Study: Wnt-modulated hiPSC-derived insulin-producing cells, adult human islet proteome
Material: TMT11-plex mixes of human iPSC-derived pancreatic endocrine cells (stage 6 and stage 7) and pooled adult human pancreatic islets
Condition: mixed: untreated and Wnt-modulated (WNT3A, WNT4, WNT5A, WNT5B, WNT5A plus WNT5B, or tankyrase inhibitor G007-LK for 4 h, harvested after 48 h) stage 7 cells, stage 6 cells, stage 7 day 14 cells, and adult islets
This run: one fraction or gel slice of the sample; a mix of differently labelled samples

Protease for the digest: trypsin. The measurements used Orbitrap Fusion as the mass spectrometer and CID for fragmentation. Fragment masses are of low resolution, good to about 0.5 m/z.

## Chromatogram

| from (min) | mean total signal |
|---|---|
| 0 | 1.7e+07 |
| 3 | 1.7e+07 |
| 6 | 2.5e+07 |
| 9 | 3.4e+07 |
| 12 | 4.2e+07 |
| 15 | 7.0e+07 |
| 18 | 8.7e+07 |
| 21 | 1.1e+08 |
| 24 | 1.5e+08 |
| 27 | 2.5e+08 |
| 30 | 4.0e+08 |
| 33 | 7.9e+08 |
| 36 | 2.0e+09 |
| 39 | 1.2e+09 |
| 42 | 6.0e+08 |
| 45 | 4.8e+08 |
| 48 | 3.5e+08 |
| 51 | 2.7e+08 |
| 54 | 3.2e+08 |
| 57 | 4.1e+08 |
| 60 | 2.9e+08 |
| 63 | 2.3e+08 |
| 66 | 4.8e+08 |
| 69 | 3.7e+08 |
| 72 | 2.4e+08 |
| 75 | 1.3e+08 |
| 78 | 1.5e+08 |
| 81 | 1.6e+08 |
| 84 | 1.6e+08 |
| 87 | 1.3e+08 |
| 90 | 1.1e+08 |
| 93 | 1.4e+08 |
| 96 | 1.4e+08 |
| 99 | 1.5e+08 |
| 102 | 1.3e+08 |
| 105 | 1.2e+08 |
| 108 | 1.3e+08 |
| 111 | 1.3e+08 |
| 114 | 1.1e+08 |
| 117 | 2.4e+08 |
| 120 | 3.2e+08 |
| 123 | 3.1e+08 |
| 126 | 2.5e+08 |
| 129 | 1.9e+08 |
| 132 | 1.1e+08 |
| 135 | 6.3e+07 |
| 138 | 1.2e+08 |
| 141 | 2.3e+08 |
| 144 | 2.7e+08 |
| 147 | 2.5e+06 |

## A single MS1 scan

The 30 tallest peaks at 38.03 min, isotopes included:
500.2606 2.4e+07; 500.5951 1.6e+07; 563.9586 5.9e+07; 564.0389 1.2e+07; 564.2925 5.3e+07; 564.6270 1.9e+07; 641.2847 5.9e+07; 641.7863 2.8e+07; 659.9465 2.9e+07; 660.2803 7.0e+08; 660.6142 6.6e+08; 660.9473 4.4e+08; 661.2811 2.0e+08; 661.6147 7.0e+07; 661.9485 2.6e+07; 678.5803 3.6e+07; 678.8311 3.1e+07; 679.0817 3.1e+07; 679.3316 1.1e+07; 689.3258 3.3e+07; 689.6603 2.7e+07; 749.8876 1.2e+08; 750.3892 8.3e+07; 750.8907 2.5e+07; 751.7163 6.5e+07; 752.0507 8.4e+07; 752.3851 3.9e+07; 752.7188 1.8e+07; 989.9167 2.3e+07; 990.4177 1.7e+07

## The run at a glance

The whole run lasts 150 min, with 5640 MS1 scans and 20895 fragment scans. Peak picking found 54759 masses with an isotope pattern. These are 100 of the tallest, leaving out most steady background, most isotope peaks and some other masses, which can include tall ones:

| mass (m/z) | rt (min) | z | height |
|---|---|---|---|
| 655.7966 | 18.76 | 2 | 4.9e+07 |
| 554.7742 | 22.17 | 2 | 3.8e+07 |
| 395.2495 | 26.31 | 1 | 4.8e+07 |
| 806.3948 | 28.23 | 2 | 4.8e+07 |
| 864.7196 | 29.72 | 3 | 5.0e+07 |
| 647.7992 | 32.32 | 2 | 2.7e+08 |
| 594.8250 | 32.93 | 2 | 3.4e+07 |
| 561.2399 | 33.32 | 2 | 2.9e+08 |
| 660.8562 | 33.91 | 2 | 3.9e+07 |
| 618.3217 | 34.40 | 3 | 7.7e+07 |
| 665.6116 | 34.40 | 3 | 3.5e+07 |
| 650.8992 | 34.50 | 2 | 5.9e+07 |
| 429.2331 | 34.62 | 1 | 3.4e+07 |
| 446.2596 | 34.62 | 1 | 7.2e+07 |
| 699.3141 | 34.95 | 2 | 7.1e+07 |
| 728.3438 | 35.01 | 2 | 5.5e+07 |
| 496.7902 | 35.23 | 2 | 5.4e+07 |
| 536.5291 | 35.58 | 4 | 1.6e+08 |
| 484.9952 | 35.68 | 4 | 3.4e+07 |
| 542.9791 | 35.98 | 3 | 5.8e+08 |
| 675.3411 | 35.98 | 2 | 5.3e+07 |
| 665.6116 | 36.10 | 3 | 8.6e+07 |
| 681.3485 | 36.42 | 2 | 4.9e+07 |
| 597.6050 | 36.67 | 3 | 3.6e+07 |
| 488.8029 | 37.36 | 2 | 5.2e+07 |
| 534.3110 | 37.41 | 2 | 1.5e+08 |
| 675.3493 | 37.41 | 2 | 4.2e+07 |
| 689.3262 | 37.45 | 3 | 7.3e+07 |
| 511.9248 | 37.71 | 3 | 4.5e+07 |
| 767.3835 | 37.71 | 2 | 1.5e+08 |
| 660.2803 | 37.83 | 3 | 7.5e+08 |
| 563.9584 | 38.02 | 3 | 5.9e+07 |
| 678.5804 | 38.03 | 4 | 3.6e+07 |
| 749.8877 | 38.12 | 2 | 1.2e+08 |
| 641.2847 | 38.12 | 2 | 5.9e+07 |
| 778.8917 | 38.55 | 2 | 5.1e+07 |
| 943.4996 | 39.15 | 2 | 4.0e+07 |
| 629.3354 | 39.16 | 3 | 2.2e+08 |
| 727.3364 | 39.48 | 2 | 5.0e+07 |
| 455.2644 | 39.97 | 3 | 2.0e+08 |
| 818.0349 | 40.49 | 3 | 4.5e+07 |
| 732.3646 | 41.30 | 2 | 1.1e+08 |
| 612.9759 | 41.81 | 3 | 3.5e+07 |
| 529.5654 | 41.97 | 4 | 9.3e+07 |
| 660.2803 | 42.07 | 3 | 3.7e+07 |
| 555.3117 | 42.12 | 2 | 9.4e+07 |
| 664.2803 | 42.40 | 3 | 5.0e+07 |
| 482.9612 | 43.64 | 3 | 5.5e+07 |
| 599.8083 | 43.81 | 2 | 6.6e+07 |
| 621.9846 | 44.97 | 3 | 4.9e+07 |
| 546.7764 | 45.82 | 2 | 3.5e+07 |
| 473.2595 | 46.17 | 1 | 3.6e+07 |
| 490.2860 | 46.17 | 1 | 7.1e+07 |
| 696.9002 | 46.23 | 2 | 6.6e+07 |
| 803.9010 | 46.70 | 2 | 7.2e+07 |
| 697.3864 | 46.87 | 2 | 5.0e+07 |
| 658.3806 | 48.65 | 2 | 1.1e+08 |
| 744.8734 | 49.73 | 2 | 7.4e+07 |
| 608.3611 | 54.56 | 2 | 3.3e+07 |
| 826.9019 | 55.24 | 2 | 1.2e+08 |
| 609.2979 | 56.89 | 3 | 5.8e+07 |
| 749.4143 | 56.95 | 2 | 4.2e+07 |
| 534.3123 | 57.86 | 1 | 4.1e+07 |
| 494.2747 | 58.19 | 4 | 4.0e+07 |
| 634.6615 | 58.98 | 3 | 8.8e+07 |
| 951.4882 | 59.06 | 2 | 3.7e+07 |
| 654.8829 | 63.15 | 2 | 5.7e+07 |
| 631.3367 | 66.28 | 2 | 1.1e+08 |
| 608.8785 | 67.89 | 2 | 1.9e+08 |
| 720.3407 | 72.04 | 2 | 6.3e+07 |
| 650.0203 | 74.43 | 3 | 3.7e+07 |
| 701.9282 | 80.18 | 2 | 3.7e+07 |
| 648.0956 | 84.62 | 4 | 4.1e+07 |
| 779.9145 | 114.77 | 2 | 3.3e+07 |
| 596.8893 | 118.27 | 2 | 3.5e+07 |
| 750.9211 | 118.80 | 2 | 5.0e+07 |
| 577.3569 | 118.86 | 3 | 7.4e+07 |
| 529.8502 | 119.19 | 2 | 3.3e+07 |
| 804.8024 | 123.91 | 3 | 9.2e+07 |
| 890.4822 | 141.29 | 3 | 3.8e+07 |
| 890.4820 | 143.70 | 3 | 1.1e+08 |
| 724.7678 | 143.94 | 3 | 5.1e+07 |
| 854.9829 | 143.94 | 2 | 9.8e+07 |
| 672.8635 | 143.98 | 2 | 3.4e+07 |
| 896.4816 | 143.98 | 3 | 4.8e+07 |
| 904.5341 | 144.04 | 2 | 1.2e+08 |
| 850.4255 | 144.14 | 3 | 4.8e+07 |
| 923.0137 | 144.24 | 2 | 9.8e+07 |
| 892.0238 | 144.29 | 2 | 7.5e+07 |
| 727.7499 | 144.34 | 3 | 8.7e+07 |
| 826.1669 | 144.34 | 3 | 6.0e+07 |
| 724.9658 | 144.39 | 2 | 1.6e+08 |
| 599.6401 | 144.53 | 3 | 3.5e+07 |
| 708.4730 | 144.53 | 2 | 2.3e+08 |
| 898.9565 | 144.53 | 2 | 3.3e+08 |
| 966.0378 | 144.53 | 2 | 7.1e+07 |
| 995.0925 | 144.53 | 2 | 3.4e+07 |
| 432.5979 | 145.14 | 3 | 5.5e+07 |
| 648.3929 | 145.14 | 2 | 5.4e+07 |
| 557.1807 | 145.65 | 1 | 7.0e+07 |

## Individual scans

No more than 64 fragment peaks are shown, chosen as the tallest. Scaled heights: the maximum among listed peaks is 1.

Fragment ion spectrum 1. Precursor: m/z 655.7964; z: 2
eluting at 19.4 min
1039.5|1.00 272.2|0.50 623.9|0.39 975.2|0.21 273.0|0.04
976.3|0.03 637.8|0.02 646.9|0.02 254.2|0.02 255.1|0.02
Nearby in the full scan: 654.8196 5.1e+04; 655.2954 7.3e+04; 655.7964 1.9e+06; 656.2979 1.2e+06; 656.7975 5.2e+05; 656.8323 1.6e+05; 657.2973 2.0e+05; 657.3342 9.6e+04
Call: [TMT6plex]-NMM[Oxidation]AAC[Carbamidomethyl]DPR
How sure: 0.35
Other possibilities: [TMT6plex]-NM[Oxidation]MAAC[Carbamidomethyl]DPR (0.25)
Too few site-determining ions to place the modification firmly.
Protein: Tubulin beta-2B chain (TUBB2B, Q9BVA1) (or a close relative), if the peptide is right
Matched peaks, taking the likeliest candidate: y2-H2O (254.2) | y2 (272.2) | b7 (1039.5)

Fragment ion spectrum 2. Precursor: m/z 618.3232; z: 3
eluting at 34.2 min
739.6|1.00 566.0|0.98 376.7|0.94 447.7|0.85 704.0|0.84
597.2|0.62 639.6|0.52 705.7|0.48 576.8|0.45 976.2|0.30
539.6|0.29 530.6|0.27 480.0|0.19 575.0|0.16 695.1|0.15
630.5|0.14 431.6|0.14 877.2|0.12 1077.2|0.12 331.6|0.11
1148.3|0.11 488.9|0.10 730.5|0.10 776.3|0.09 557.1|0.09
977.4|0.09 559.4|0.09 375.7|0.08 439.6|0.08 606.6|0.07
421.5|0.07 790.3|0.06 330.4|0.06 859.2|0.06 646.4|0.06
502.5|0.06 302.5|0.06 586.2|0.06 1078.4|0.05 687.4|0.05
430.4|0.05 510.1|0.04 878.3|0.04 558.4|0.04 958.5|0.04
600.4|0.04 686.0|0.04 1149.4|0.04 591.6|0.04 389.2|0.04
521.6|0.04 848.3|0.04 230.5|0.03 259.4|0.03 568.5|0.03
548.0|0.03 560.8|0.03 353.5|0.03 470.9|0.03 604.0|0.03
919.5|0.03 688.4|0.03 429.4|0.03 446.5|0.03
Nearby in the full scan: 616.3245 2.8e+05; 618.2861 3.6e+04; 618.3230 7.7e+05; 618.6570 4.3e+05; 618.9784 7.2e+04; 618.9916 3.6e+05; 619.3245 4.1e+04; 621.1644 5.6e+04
Call: [TMT6plex]-EEASGSSVTAEEAK[TMT6plex]
How sure: 0.99
Other possibilities: none
Protein: X-ray repair cross-complementing protein 5 (XRCC5, P13010)
Matched peaks: y7++ or b8++ (488.9) | b9-H2O++ or b9-NH3++ (530.6) | b9++ (539.6) | b10++ (575.0) | b11++ (639.6) | b12-H2O++ or b12-NH3++ (695.1) | b12++ (704.0) | b13++ (739.6) | y5 (776.3) | b6 (790.3) | y6 or b7 (877.2) | b8 or y7 (976.2) | b9 (1077.2) | b10 (1148.3) | b10 M+1 (1149.4)

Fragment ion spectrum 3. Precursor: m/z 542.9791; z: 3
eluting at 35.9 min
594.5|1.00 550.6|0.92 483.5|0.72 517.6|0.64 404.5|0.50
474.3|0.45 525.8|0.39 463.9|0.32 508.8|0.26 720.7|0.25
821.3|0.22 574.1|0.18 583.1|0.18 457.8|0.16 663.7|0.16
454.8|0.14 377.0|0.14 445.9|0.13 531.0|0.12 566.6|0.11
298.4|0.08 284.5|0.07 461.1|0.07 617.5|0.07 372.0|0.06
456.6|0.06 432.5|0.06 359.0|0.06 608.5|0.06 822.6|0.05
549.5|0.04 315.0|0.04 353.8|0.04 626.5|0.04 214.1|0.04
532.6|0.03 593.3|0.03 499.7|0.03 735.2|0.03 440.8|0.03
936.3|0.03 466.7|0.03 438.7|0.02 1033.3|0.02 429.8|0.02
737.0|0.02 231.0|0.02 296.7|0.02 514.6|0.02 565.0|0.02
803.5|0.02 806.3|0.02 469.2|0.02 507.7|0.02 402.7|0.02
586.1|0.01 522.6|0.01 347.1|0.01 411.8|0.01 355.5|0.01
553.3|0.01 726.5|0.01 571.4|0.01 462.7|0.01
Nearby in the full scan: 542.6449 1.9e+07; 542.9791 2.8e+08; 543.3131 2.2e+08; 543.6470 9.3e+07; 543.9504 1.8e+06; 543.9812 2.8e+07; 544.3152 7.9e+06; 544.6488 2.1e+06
Call: [TMT6plex]-QVHPDTGISSK[TMT6plex]
How sure: 0.98
Other possibilities: none
Protein: Histone H2B type 1-D (H2BC5, P58876) (or a close relative)
Matched peaks: y8++ (517.6) | y3-H2O (532.6) | y3 (550.6) | a3 (566.6) | b9-H2O++ (574.1) | b9++ (583.1) | b3 (594.5) | y4 (663.7) | y5 (720.7)

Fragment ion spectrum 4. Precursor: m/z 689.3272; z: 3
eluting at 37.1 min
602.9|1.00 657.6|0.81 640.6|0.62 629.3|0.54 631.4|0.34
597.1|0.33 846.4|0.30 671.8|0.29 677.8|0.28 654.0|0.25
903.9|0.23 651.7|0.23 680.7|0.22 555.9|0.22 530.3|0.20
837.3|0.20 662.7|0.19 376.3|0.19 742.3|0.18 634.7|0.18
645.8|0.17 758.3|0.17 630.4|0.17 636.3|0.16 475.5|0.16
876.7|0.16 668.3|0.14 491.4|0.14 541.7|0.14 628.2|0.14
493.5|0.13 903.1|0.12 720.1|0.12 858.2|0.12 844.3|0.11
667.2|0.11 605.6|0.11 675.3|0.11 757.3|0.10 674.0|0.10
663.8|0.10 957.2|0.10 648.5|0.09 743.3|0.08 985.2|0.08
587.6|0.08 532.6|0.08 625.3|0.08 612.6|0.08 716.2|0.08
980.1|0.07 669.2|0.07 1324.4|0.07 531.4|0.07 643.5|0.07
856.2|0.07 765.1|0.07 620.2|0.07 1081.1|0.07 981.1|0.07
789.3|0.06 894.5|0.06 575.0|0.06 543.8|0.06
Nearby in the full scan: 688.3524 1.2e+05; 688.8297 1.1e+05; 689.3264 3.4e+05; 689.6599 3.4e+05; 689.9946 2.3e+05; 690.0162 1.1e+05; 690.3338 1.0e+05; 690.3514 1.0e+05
Call: [TMT6plex]-DGQVINETSQHHDDLE
How sure: 0.99
Other possibilities: none
Protein: Vimentin (VIM, P08670)
Matched peaks: y3 (376.3) | b3 (530.3) | b3 M+1 (531.4) | y9++ (541.7) | b8++ (543.8) | y14+++ (555.9) | b9++ (587.6) | b14+++ (602.9) | y5 (628.2) | b4 (629.3) | b4 M+1 (630.4) | b15+++ (640.6) | b10++ (651.7) | y11++ (662.7) | b11++ (720.1) | b5 (742.3) | b5 M+1 (743.3) | y6 (765.1) | b14-H2O++ (894.5) | y11 (1324.4)

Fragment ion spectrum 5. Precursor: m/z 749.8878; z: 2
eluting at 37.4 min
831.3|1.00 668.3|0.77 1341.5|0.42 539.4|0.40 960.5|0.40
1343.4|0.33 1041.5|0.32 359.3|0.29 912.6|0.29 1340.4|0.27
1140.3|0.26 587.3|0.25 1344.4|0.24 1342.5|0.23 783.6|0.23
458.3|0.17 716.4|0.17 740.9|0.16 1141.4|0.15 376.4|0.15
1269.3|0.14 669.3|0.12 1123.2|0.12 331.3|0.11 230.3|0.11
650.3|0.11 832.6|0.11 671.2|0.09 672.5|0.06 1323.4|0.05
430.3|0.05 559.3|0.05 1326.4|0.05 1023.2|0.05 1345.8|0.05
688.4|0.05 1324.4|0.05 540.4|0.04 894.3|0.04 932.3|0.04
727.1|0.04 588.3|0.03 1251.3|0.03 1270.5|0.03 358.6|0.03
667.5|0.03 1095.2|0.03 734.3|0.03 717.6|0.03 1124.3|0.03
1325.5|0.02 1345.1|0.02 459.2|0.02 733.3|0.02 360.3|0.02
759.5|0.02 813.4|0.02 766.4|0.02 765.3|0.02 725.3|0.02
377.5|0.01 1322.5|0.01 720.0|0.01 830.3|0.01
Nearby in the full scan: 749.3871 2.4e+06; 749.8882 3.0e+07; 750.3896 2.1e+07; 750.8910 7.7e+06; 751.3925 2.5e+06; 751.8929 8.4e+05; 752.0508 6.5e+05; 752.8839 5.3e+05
Call: [TMT6plex]-EVEEDEYK[TMT6plex]
How sure: 0.99
Other possibilities: none
Protein: Endoplasmin (HSP90B1, P14625)
Matched peaks: a1 (331.3) | b1 (359.3) | b1 M+1 (360.3) | y1 (376.4) | y1 M+1 (377.5) | a2 (430.3) | b2 (458.3) | b2 M+1 (459.2) | y2 (539.4) | y2 M+1 (540.4) | a3 (559.3) | b3 (587.3) | b3 M+1 (588.3) | y3-H2O (650.3) | y3 (668.3) | y3 M+1 (669.3) | a4 (688.4) | b4 (716.4) | parent-H2O++ (740.9) | y4 (783.6) | b5-H2O (813.4) | b5 (831.3) | y5 (912.6) | b6 (960.5) | y6 (1041.5) | y7 (1140.3) | y7 M+1 (1141.4)

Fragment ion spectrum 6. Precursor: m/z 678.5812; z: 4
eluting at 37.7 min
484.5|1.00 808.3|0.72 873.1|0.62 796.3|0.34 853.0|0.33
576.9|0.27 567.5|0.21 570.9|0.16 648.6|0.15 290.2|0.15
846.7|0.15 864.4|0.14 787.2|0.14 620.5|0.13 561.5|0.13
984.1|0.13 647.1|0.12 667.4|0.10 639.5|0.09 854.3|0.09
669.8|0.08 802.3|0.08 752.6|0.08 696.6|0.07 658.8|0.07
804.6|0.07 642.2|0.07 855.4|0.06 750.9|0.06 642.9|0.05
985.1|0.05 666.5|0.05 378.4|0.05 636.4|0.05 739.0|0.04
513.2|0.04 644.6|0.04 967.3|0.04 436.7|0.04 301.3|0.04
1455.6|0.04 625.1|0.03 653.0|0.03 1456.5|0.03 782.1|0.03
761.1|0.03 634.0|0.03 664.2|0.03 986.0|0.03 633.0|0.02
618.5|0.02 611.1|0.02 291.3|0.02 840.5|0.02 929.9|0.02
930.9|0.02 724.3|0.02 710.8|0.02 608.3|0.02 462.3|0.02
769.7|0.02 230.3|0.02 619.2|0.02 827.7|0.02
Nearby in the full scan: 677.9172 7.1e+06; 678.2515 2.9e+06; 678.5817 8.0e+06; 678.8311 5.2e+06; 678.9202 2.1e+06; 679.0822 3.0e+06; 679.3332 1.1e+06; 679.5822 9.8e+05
Call: [TMT6plex]-APK[TMT6plex]PDGPGGGPGGSHMGGNYGDDR
How sure: 0.99
Other possibilities: none
Protein: RNA-binding protein FUS (FUS, P35637)
Matched peaks: y2 (290.2) | b1 (301.3) | b3++ (378.4) | y4 (462.3) | b5++ (484.5) | b7++ or y10++ (561.5) | b15+++ (576.9) | b9++ (618.5) | b16+++ or y20+++ (620.5) | b17+++ (639.5) | b10++ or y21-H2O+++ (647.1) | y15++ (739.0) | b13++ (752.6) | y7 (796.3) | b22+++ (808.3) | b23+++ (846.7) | y8 (853.0) | y19++ (873.1) | b16++ (929.9) | y9-NH3 (967.3) | y9 (984.1) | y9 M+1 (985.1)

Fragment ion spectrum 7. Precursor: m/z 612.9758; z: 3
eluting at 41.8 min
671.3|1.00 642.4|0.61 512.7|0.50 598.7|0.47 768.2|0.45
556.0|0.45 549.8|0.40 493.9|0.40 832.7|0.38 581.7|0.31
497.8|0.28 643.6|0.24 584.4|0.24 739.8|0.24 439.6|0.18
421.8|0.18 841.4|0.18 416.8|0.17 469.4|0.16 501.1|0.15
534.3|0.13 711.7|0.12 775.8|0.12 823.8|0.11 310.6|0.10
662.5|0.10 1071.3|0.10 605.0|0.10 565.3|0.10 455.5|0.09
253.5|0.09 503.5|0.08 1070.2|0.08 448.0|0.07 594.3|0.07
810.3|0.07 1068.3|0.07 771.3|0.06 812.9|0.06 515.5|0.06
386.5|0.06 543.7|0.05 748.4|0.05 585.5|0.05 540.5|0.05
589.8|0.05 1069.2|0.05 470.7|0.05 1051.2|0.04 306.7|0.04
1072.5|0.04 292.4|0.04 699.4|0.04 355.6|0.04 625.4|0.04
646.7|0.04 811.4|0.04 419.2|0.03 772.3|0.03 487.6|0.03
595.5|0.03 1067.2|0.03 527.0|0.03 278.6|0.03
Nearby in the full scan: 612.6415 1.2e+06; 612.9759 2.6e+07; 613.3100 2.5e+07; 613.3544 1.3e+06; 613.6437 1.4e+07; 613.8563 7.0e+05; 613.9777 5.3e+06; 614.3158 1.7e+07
Call: [Acetyl]-MEGHDPK[TMT6plex]EPEQLR
How sure: 0.99
Other possibilities: none
Protein: Isoform 2 of Heterogeneous nuclear ribonucleoprotein A3 (HNRNPA3, P51991-2)
Matched peaks: b5++ (306.7) | y11+++ (512.7) | y7++ (565.3) | b5-H2O (594.3) | b5-H2O M+1 (595.5) | b8++ (598.7) | y5-NH3 (625.4) | y5 (642.4) | y5 M+1 (643.6) | y9++ (671.3) | b10++ (711.7) | y10++ (739.8) | y11++ (768.2) | y6 (771.3) | y6 M+1 (772.3) | b11++ (775.8) | y12++ (832.7)

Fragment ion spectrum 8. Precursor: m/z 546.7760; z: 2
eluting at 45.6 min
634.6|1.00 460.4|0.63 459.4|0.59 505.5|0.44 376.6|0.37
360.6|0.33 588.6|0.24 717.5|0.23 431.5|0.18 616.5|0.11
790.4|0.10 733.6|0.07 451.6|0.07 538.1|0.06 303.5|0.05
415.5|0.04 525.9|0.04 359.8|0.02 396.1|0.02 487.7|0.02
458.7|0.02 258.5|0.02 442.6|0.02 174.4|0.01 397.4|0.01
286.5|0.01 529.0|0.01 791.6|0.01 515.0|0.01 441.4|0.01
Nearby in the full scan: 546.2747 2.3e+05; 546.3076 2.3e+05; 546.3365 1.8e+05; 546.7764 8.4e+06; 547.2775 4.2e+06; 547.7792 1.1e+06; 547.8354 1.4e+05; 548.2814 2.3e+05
Call: [Acetyl]-MEGVEEK[TMT6plex]
How sure: 0.99
Other possibilities: none
Protein: Large ribosomal subunit protein uL30 (RPL7, P18124)
Matched peaks: b2 (303.5) | b3 (360.6) | y1 (376.6) | y5++ (396.1) | a4 (431.5) | y6-H2O++ (451.6) | b4 (459.4) | y6++ (460.4) | y2-H2O (487.7) | y2 (505.5) | parent-H2O++ (538.1) | b5 (588.6) | y3-H2O (616.5) | y3 (634.6) | b6 (717.5) | y4 (733.6) | y5 (790.4)

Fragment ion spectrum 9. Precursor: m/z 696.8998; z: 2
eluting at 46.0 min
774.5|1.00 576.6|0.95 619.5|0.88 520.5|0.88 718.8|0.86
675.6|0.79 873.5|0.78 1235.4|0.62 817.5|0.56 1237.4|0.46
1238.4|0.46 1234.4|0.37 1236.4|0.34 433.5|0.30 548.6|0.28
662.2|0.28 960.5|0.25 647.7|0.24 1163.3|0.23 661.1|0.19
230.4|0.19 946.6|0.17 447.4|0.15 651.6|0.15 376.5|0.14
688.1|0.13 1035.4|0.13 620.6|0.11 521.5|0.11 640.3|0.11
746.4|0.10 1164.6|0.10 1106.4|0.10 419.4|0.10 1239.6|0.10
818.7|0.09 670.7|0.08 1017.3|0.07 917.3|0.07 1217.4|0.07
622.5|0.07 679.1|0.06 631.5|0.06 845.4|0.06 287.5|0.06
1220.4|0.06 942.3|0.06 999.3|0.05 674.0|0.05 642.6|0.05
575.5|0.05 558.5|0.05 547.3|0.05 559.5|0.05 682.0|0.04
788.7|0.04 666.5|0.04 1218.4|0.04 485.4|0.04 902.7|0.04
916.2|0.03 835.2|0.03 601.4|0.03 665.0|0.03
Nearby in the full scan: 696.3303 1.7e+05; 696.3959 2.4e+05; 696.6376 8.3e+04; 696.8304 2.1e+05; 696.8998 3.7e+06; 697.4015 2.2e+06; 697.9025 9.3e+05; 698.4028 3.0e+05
Call: [TMT6plex]-GC[Carbamidomethyl]EVVVSGK[TMT6plex]
How sure: 0.99
Other possibilities: none
Protein: Small ribosomal subunit protein uS3 (RPS3, P23396)
Matched peaks: b1 (287.5) | y1 (376.5) | a2 (419.4) | y2 (433.5) | b2 (447.4) | y3 (520.5) | y3 M+1 (521.5) | a3 (548.6) | b3-H2O (558.5) | b3 (576.6) | y4 (619.5) | y4 M+1 (620.6) | b4 (675.6) | parent-H2O++ (688.1) | y5 (718.8) | b5 (774.5) | y6 (817.5) | b6 (873.5) | y7 (946.6) | b7 (960.5)

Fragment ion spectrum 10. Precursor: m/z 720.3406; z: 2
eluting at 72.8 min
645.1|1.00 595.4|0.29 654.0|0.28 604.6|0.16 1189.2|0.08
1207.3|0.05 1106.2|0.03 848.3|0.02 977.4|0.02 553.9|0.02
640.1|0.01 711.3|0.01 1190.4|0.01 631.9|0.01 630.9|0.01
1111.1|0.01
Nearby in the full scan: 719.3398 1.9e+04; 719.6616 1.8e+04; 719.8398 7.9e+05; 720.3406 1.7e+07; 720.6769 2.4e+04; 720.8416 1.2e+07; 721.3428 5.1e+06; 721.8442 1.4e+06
Call: [TMT6plex]-VGEGFEEETVD
How sure: 0.90
Other possibilities: none
Protein: Cellular retinoic acid-binding protein 1 (CRABP1, P29762)
Matched peaks: b6 (848.3) | b7 (977.4) | b8 (1106.2) | b9-H2O (1189.2) | b9 (1207.3)

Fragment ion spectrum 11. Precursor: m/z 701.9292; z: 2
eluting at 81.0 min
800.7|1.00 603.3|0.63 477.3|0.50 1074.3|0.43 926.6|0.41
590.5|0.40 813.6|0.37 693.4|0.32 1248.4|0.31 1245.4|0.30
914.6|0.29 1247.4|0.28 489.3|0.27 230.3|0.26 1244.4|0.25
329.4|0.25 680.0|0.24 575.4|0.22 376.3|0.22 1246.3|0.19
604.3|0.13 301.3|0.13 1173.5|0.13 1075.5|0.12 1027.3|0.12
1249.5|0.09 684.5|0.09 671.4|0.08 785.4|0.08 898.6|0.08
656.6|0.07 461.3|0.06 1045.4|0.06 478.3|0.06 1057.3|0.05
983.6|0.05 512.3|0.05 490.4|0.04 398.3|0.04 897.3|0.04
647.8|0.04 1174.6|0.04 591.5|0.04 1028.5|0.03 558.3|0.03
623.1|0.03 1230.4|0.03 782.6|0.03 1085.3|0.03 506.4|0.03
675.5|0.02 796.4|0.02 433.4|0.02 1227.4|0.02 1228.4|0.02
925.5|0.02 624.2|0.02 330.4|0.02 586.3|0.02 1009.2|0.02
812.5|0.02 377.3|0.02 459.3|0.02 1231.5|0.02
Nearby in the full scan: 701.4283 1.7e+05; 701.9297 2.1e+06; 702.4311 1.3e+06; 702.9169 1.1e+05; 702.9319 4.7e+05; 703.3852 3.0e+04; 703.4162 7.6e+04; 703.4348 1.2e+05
Call: [TMT6plex]-VC[Carbamidomethyl]NPIITK[TMT6plex]
How sure: 0.99
Other possibilities: none
Protein: Heat shock cognate 71 kDa protein (HSPA8, P11142)
Matched peaks: a1 (301.3) | b1 (329.4) | y1 (376.3) | y1 M+1 (377.3) | y2-H2O (459.3) | a2 (461.3) | y2 (477.3) | y2 M+1 (478.3) | b2 (489.3) | b2 M+1 (490.4) | a3 (575.4) | b3-NH3 (586.3) | y3 (590.5) | y3 M+1 (591.5) | b3 (603.3) | b3 M+1 (604.3) | parent-H2O++ (693.4) | y5-H2O (782.6) | b5-NH3 (796.4) | y5 (800.7) | b5 (813.6) | a6 (898.6) | y6 (914.6) | b6 (926.6)

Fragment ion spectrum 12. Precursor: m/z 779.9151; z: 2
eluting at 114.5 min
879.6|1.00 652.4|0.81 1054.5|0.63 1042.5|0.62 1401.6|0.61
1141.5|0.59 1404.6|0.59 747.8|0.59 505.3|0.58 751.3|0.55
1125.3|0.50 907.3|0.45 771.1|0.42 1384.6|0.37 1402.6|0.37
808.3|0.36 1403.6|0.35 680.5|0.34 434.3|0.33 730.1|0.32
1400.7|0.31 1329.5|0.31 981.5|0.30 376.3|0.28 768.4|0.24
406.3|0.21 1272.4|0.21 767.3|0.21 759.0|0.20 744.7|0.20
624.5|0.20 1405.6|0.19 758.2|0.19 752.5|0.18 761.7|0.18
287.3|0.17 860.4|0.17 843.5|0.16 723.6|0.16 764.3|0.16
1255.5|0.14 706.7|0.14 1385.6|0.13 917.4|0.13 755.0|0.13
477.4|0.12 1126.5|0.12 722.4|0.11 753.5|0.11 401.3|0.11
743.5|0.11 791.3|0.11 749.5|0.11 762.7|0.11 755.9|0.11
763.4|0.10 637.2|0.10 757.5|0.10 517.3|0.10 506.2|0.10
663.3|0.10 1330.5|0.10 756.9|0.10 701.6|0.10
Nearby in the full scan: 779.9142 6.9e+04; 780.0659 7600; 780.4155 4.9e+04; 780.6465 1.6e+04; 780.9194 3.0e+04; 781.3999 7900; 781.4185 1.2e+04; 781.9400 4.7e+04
Call: [TMT6plex]-GFAFVQYVNER
How sure: 0.99
Other possibilities: none
Protein: Heterogeneous nuclear ribonucleoproteins C1/C2 (HNRNPC, P07910)
Matched peaks: b1 (287.3) | a2 (406.3) | b2 (434.3) | a3 (477.4) | b3 (505.3) | b3 M+1 (506.2) | y4 (517.3) | a4 (624.5) | b4 (652.4) | y5-NH3 (663.3) | y5 (680.5) | b5 (751.3) | b5 M+1 (752.5) | parent-H2O++ (771.1) | y6-NH3 (791.3) | y6 (808.3) | b6 (879.6) | y7 (907.3) | b7 (1042.5) | y8 (1054.5) | y9 (1125.3) | y9 M+1 (1126.5) | b8 (1141.5) | b9 or y10-NH3 (1255.5) | y10 (1272.4) | b10 (1384.6) | b10 M+1 (1385.6)

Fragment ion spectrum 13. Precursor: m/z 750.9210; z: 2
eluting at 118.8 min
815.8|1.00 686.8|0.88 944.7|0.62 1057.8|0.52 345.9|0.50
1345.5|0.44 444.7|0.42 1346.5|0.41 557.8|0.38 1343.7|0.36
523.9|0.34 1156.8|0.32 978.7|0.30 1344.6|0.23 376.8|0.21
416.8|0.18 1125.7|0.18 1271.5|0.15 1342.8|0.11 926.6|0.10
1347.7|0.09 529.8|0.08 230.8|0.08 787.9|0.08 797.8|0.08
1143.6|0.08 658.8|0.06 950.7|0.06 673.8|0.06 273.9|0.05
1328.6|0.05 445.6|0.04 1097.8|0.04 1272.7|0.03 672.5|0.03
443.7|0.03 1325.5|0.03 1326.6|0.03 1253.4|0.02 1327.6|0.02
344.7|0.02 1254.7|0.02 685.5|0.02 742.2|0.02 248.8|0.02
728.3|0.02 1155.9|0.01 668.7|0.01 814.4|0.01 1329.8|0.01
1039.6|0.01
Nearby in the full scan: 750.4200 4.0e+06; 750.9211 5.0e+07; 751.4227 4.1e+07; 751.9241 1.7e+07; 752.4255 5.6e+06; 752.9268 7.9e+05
Call: [TMT6plex]-DVIEEYFK[TMT6plex]
How sure: 0.99
Other possibilities: none
Protein: Small ribosomal subunit protein eS12 (RPS12, P25398)
Matched peaks: y1 (376.8) | b2 (444.7) | b2 M+1 (445.6) | a3 or y6++ (529.8) | b3 (557.8) | a4 (658.8) | y3 (686.8) | y4 (815.8) | y5-H2O (926.6) | y5 (944.7) | a6 (950.7) | b6 (978.7) | y6 (1057.8) | a7 (1097.8) | b7 (1125.7) | y7 (1156.8)

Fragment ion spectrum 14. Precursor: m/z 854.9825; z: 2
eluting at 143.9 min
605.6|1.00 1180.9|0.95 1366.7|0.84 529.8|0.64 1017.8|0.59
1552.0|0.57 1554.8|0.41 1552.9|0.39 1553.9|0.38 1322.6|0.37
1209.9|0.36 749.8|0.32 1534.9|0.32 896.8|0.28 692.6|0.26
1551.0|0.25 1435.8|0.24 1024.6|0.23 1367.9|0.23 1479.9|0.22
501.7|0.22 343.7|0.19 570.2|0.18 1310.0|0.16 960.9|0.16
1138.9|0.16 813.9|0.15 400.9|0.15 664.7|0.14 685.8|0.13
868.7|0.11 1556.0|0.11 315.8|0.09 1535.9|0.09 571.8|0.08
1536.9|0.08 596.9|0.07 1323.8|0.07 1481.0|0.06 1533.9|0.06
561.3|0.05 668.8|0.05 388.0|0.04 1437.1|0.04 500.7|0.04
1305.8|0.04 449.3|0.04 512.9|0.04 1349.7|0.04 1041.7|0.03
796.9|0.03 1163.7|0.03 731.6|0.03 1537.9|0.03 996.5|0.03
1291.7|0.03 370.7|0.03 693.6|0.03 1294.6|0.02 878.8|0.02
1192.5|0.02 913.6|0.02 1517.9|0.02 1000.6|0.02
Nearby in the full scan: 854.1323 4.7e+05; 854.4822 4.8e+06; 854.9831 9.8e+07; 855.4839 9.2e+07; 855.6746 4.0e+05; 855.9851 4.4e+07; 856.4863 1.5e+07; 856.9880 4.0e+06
Call: [TMT6plex]-LGEYGFQNALIVR
How sure: 0.99
Other possibilities: none
Protein: Albumin (ALB, P02769, Bos taurus), a common contaminant
Matched peaks: y4 (500.7) | a3 (501.7) | b3 (529.8) | y5 (571.8) | a4 (664.7) | y6-NH3 (668.8) | y6 (685.8) | b4 (692.6) | b4 M+1 (693.6) | b5-H2O (731.6) | b5 (749.8) | y7-NH3 (796.9) | y7 (813.9) | a6 (868.7) | b6-H2O (878.8) | b6 (896.8) | y8 (960.9) | y9 (1017.8) | b7 (1024.6) | b8 (1138.9) | y10-NH3 (1163.7) | y10 (1180.9) | b9 (1209.9) | b10-NH3 (1305.8) | y11 (1310.0) | y12 (1366.7) | y12 M+1 (1367.9) | b11 (1435.8) | b12-NH3 (1517.9) | b12 (1534.9) | b12 M+1 (1535.9)

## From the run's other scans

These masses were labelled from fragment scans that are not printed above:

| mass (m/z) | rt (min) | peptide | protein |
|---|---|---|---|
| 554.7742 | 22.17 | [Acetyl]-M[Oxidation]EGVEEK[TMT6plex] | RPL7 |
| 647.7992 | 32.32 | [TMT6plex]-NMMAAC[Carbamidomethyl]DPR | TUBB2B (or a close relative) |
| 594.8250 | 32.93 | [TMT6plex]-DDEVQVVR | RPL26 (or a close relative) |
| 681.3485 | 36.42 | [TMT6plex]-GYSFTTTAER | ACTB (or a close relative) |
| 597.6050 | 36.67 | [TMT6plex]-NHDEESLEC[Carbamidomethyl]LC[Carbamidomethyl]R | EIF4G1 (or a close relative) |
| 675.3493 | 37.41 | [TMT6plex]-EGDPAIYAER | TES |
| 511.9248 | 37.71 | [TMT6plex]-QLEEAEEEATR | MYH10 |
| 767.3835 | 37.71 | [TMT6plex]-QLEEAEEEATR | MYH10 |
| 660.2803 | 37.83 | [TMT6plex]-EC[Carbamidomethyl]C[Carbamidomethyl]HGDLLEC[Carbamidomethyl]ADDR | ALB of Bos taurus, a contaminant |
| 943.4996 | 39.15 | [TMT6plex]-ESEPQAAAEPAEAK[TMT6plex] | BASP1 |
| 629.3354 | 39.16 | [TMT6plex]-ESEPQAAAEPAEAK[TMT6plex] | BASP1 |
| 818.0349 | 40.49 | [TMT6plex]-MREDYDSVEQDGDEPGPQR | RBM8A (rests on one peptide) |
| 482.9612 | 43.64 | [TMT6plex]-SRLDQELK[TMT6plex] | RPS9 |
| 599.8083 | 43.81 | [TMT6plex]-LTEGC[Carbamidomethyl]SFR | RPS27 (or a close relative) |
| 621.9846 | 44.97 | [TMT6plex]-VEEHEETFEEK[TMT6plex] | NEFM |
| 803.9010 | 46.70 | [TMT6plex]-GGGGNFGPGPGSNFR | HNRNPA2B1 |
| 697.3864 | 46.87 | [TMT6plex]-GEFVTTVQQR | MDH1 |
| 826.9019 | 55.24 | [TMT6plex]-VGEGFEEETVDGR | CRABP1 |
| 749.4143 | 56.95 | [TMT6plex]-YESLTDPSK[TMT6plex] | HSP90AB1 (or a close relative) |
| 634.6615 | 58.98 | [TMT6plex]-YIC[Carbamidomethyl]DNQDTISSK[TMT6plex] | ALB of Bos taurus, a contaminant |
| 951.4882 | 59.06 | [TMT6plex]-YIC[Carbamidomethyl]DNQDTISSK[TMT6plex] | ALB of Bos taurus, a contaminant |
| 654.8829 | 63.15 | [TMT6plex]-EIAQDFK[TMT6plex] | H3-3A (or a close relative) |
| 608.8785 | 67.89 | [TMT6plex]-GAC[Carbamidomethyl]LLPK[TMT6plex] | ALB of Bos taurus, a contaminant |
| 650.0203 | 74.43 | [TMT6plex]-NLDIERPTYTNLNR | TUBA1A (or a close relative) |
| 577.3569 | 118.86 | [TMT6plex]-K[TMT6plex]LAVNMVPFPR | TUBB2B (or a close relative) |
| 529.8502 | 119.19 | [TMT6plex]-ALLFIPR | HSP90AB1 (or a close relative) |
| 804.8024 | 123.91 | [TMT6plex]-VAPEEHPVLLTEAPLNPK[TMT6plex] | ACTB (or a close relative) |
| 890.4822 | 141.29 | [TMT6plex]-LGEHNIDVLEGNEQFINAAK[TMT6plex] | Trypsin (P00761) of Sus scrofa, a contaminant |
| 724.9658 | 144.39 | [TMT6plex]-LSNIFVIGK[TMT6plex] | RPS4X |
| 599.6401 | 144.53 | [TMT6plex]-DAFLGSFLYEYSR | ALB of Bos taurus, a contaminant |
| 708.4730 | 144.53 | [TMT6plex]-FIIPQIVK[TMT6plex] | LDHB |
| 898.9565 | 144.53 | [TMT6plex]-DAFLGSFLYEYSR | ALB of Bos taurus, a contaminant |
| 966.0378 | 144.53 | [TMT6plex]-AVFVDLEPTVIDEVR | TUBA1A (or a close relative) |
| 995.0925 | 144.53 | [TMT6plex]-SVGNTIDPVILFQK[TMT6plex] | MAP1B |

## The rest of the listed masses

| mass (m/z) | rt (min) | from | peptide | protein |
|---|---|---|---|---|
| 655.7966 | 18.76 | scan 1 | [TMT6plex]-NMM[Oxidation]AAC[Carbamidomethyl]DPR (only a guess) | TUBB2B (or a close relative), if the peptide is right |
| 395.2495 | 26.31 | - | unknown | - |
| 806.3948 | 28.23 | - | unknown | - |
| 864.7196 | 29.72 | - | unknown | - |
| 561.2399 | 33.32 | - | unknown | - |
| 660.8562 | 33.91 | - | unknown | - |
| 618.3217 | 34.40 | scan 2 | [TMT6plex]-EEASGSSVTAEEAK[TMT6plex] | XRCC5 |
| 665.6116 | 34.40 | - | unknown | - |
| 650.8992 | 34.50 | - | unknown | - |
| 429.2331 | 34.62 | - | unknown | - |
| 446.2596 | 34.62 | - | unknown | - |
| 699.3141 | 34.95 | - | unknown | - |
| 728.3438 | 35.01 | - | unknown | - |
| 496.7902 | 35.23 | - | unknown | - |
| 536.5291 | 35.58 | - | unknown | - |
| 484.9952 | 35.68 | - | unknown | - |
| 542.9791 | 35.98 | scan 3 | [TMT6plex]-QVHPDTGISSK[TMT6plex] | H2BC5 (or a close relative) |
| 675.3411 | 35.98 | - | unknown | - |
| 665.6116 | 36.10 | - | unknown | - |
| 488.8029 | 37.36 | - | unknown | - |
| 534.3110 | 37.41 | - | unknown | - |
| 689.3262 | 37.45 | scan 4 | [TMT6plex]-DGQVINETSQHHDDLE | VIM |
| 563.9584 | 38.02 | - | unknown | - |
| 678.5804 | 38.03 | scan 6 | [TMT6plex]-APK[TMT6plex]PDGPGGGPGGSHMGGNYGDDR | FUS |
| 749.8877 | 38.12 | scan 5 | [TMT6plex]-EVEEDEYK[TMT6plex] | HSP90B1 |
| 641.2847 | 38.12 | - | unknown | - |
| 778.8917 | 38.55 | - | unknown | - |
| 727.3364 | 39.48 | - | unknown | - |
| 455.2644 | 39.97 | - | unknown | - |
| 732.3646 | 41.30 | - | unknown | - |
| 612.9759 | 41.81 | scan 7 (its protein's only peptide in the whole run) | [Acetyl]-MEGHDPK[TMT6plex]EPEQLR | HNRNPA3 (rests on one peptide) |
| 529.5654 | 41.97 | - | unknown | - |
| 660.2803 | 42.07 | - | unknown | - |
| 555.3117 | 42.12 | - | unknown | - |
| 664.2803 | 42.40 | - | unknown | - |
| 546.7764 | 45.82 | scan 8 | [Acetyl]-MEGVEEK[TMT6plex] | RPL7 |
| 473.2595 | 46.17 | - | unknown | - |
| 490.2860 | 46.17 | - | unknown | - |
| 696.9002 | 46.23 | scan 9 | [TMT6plex]-GC[Carbamidomethyl]EVVVSGK[TMT6plex] | RPS3 |
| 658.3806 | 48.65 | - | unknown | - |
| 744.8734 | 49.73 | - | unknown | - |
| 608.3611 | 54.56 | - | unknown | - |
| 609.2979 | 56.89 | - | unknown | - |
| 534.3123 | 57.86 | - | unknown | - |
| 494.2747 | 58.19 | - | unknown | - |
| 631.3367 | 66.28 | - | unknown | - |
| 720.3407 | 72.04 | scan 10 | [TMT6plex]-VGEGFEEETVD | CRABP1 |
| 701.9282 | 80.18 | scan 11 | [TMT6plex]-VC[Carbamidomethyl]NPIITK[TMT6plex] | HSPA8 |
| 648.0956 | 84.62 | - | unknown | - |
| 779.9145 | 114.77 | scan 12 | [TMT6plex]-GFAFVQYVNER | HNRNPC |
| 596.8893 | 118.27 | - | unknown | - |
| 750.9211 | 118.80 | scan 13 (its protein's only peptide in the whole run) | [TMT6plex]-DVIEEYFK[TMT6plex] | RPS12 (rests on one peptide) |
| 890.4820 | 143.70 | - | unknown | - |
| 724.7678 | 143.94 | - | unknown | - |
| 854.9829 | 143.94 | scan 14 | [TMT6plex]-LGEYGFQNALIVR | ALB of Bos taurus, a contaminant |
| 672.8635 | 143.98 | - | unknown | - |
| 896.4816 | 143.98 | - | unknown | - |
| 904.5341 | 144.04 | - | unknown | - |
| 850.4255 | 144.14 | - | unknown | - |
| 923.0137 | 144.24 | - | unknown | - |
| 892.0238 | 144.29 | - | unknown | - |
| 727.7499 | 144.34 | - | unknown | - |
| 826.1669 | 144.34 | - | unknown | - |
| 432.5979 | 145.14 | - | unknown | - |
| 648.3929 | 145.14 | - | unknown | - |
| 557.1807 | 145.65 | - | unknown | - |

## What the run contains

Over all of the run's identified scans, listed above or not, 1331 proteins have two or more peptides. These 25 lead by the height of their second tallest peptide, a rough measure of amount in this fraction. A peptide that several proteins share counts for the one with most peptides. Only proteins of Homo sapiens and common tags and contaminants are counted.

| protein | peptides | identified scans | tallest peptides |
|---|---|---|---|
| Albumin (ALB, P02769, Bos taurus), a common contaminant | 44 | 99 | 7.5e+08 3.3e+08 1.9e+08 |
| Tubulin beta-2B chain (TUBB2B, Q9BVA1) | 11 | 42 | 2.7e+08 7.4e+07 1.9e+07 |
| Cellular retinoic acid-binding protein 1 (CRABP1, P29762) | 6 | 18 | 1.2e+08 6.3e+07 9.1e+06 |
| Actin, cytoplasmic 1 (ACTB, P60709) (or a close relative) | 19 | 51 | 9.2e+07 4.9e+07 1.7e+07 |
| Prothymosin alpha (PTMA, P06454) | 3 | 17 | 8.0e+07 4.0e+07 1.3e+07 |
| Tubulin alpha-1A chain (TUBA1A, Q71U36) (or a close relative) | 12 | 14 | 7.1e+07 3.7e+07 4.5e+06 |
| Heat shock protein HSP 90-beta (HSP90AB1, P08238) | 17 | 28 | 4.2e+07 3.3e+07 1.2e+07 |
| Small ribosomal subunit protein uS13 (RPS18, P62269) | 2 | 2 | 1.3e+08 2.7e+07 |
| Myosin-10 (MYH10, P35580) | 16 | 18 | 1.5e+08 2.5e+07 1.1e+07 |
| Heat shock cognate 71 kDa protein (HSPA8, P11142) | 3 | 9 | 3.7e+07 2.5e+07 8.8e+06 |
| Neurofilament medium polypeptide (NEFM, P07197) | 10 | 11 | 4.9e+07 2.4e+07 1.2e+06 |
| Microtubule-associated protein 1B (MAP1B, P46821) | 19 | 24 | 3.4e+07 2.2e+07 7.5e+05 |
| Large ribosomal subunit protein eL13 (RPL13, P26373) | 3 | 5 | 2.4e+07 2.2e+07 3.1e+06 |
| Histone H1.4 (H1-4, P10412) (or a close relative) | 2 | 6 | 3.1e+07 2.0e+07 |
| Myosin-9 (MYH9, P35579) | 22 | 29 | 2.3e+07 1.7e+07 1.6e+07 |
| Fibrillin-2 (FBN2, P35556) | 14 | 18 | 2.2e+07 1.7e+07 6.3e+06 |
| Ezrin (EZR, P15311) | 8 | 9 | 2.8e+07 1.7e+07 8.6e+06 |
| Keratin, type I cytoskeletal 19 (KRT19, P08727) | 8 | 13 | 2.6e+07 1.6e+07 1.4e+07 |
| Heterogeneous nuclear ribonucleoproteins C1/C2 (HNRNPC, P07910) | 5 | 7 | 3.3e+07 1.6e+07 6.8e+05 |
| Enhancer of rudimentary homolog (ERH, P84090) | 2 | 3 | 2.6e+07 1.4e+07 |
| ATP synthase F(1) complex subunit alpha, mitochondrial (ATP5F1A, P25705) | 7 | 21 | 2.8e+07 1.3e+07 5.9e+06 |
| Protein disulfide-isomerase (P4HB, P07237) | 8 | 12 | 2.5e+07 1.3e+07 1.0e+07 |
| Histone H1.5 (H1-5, P16401) | 3 | 8 | 3.2e+07 1.3e+07 0 |
| Calnexin (CANX, P27824) | 4 | 5 | 3.9e+07 1.3e+07 1.8e+06 |
| DNA-dependent protein kinase catalytic subunit (PRKDC, P78527) | 24 | 30 | 1.4e+07 1.2e+07 4.2e+06 |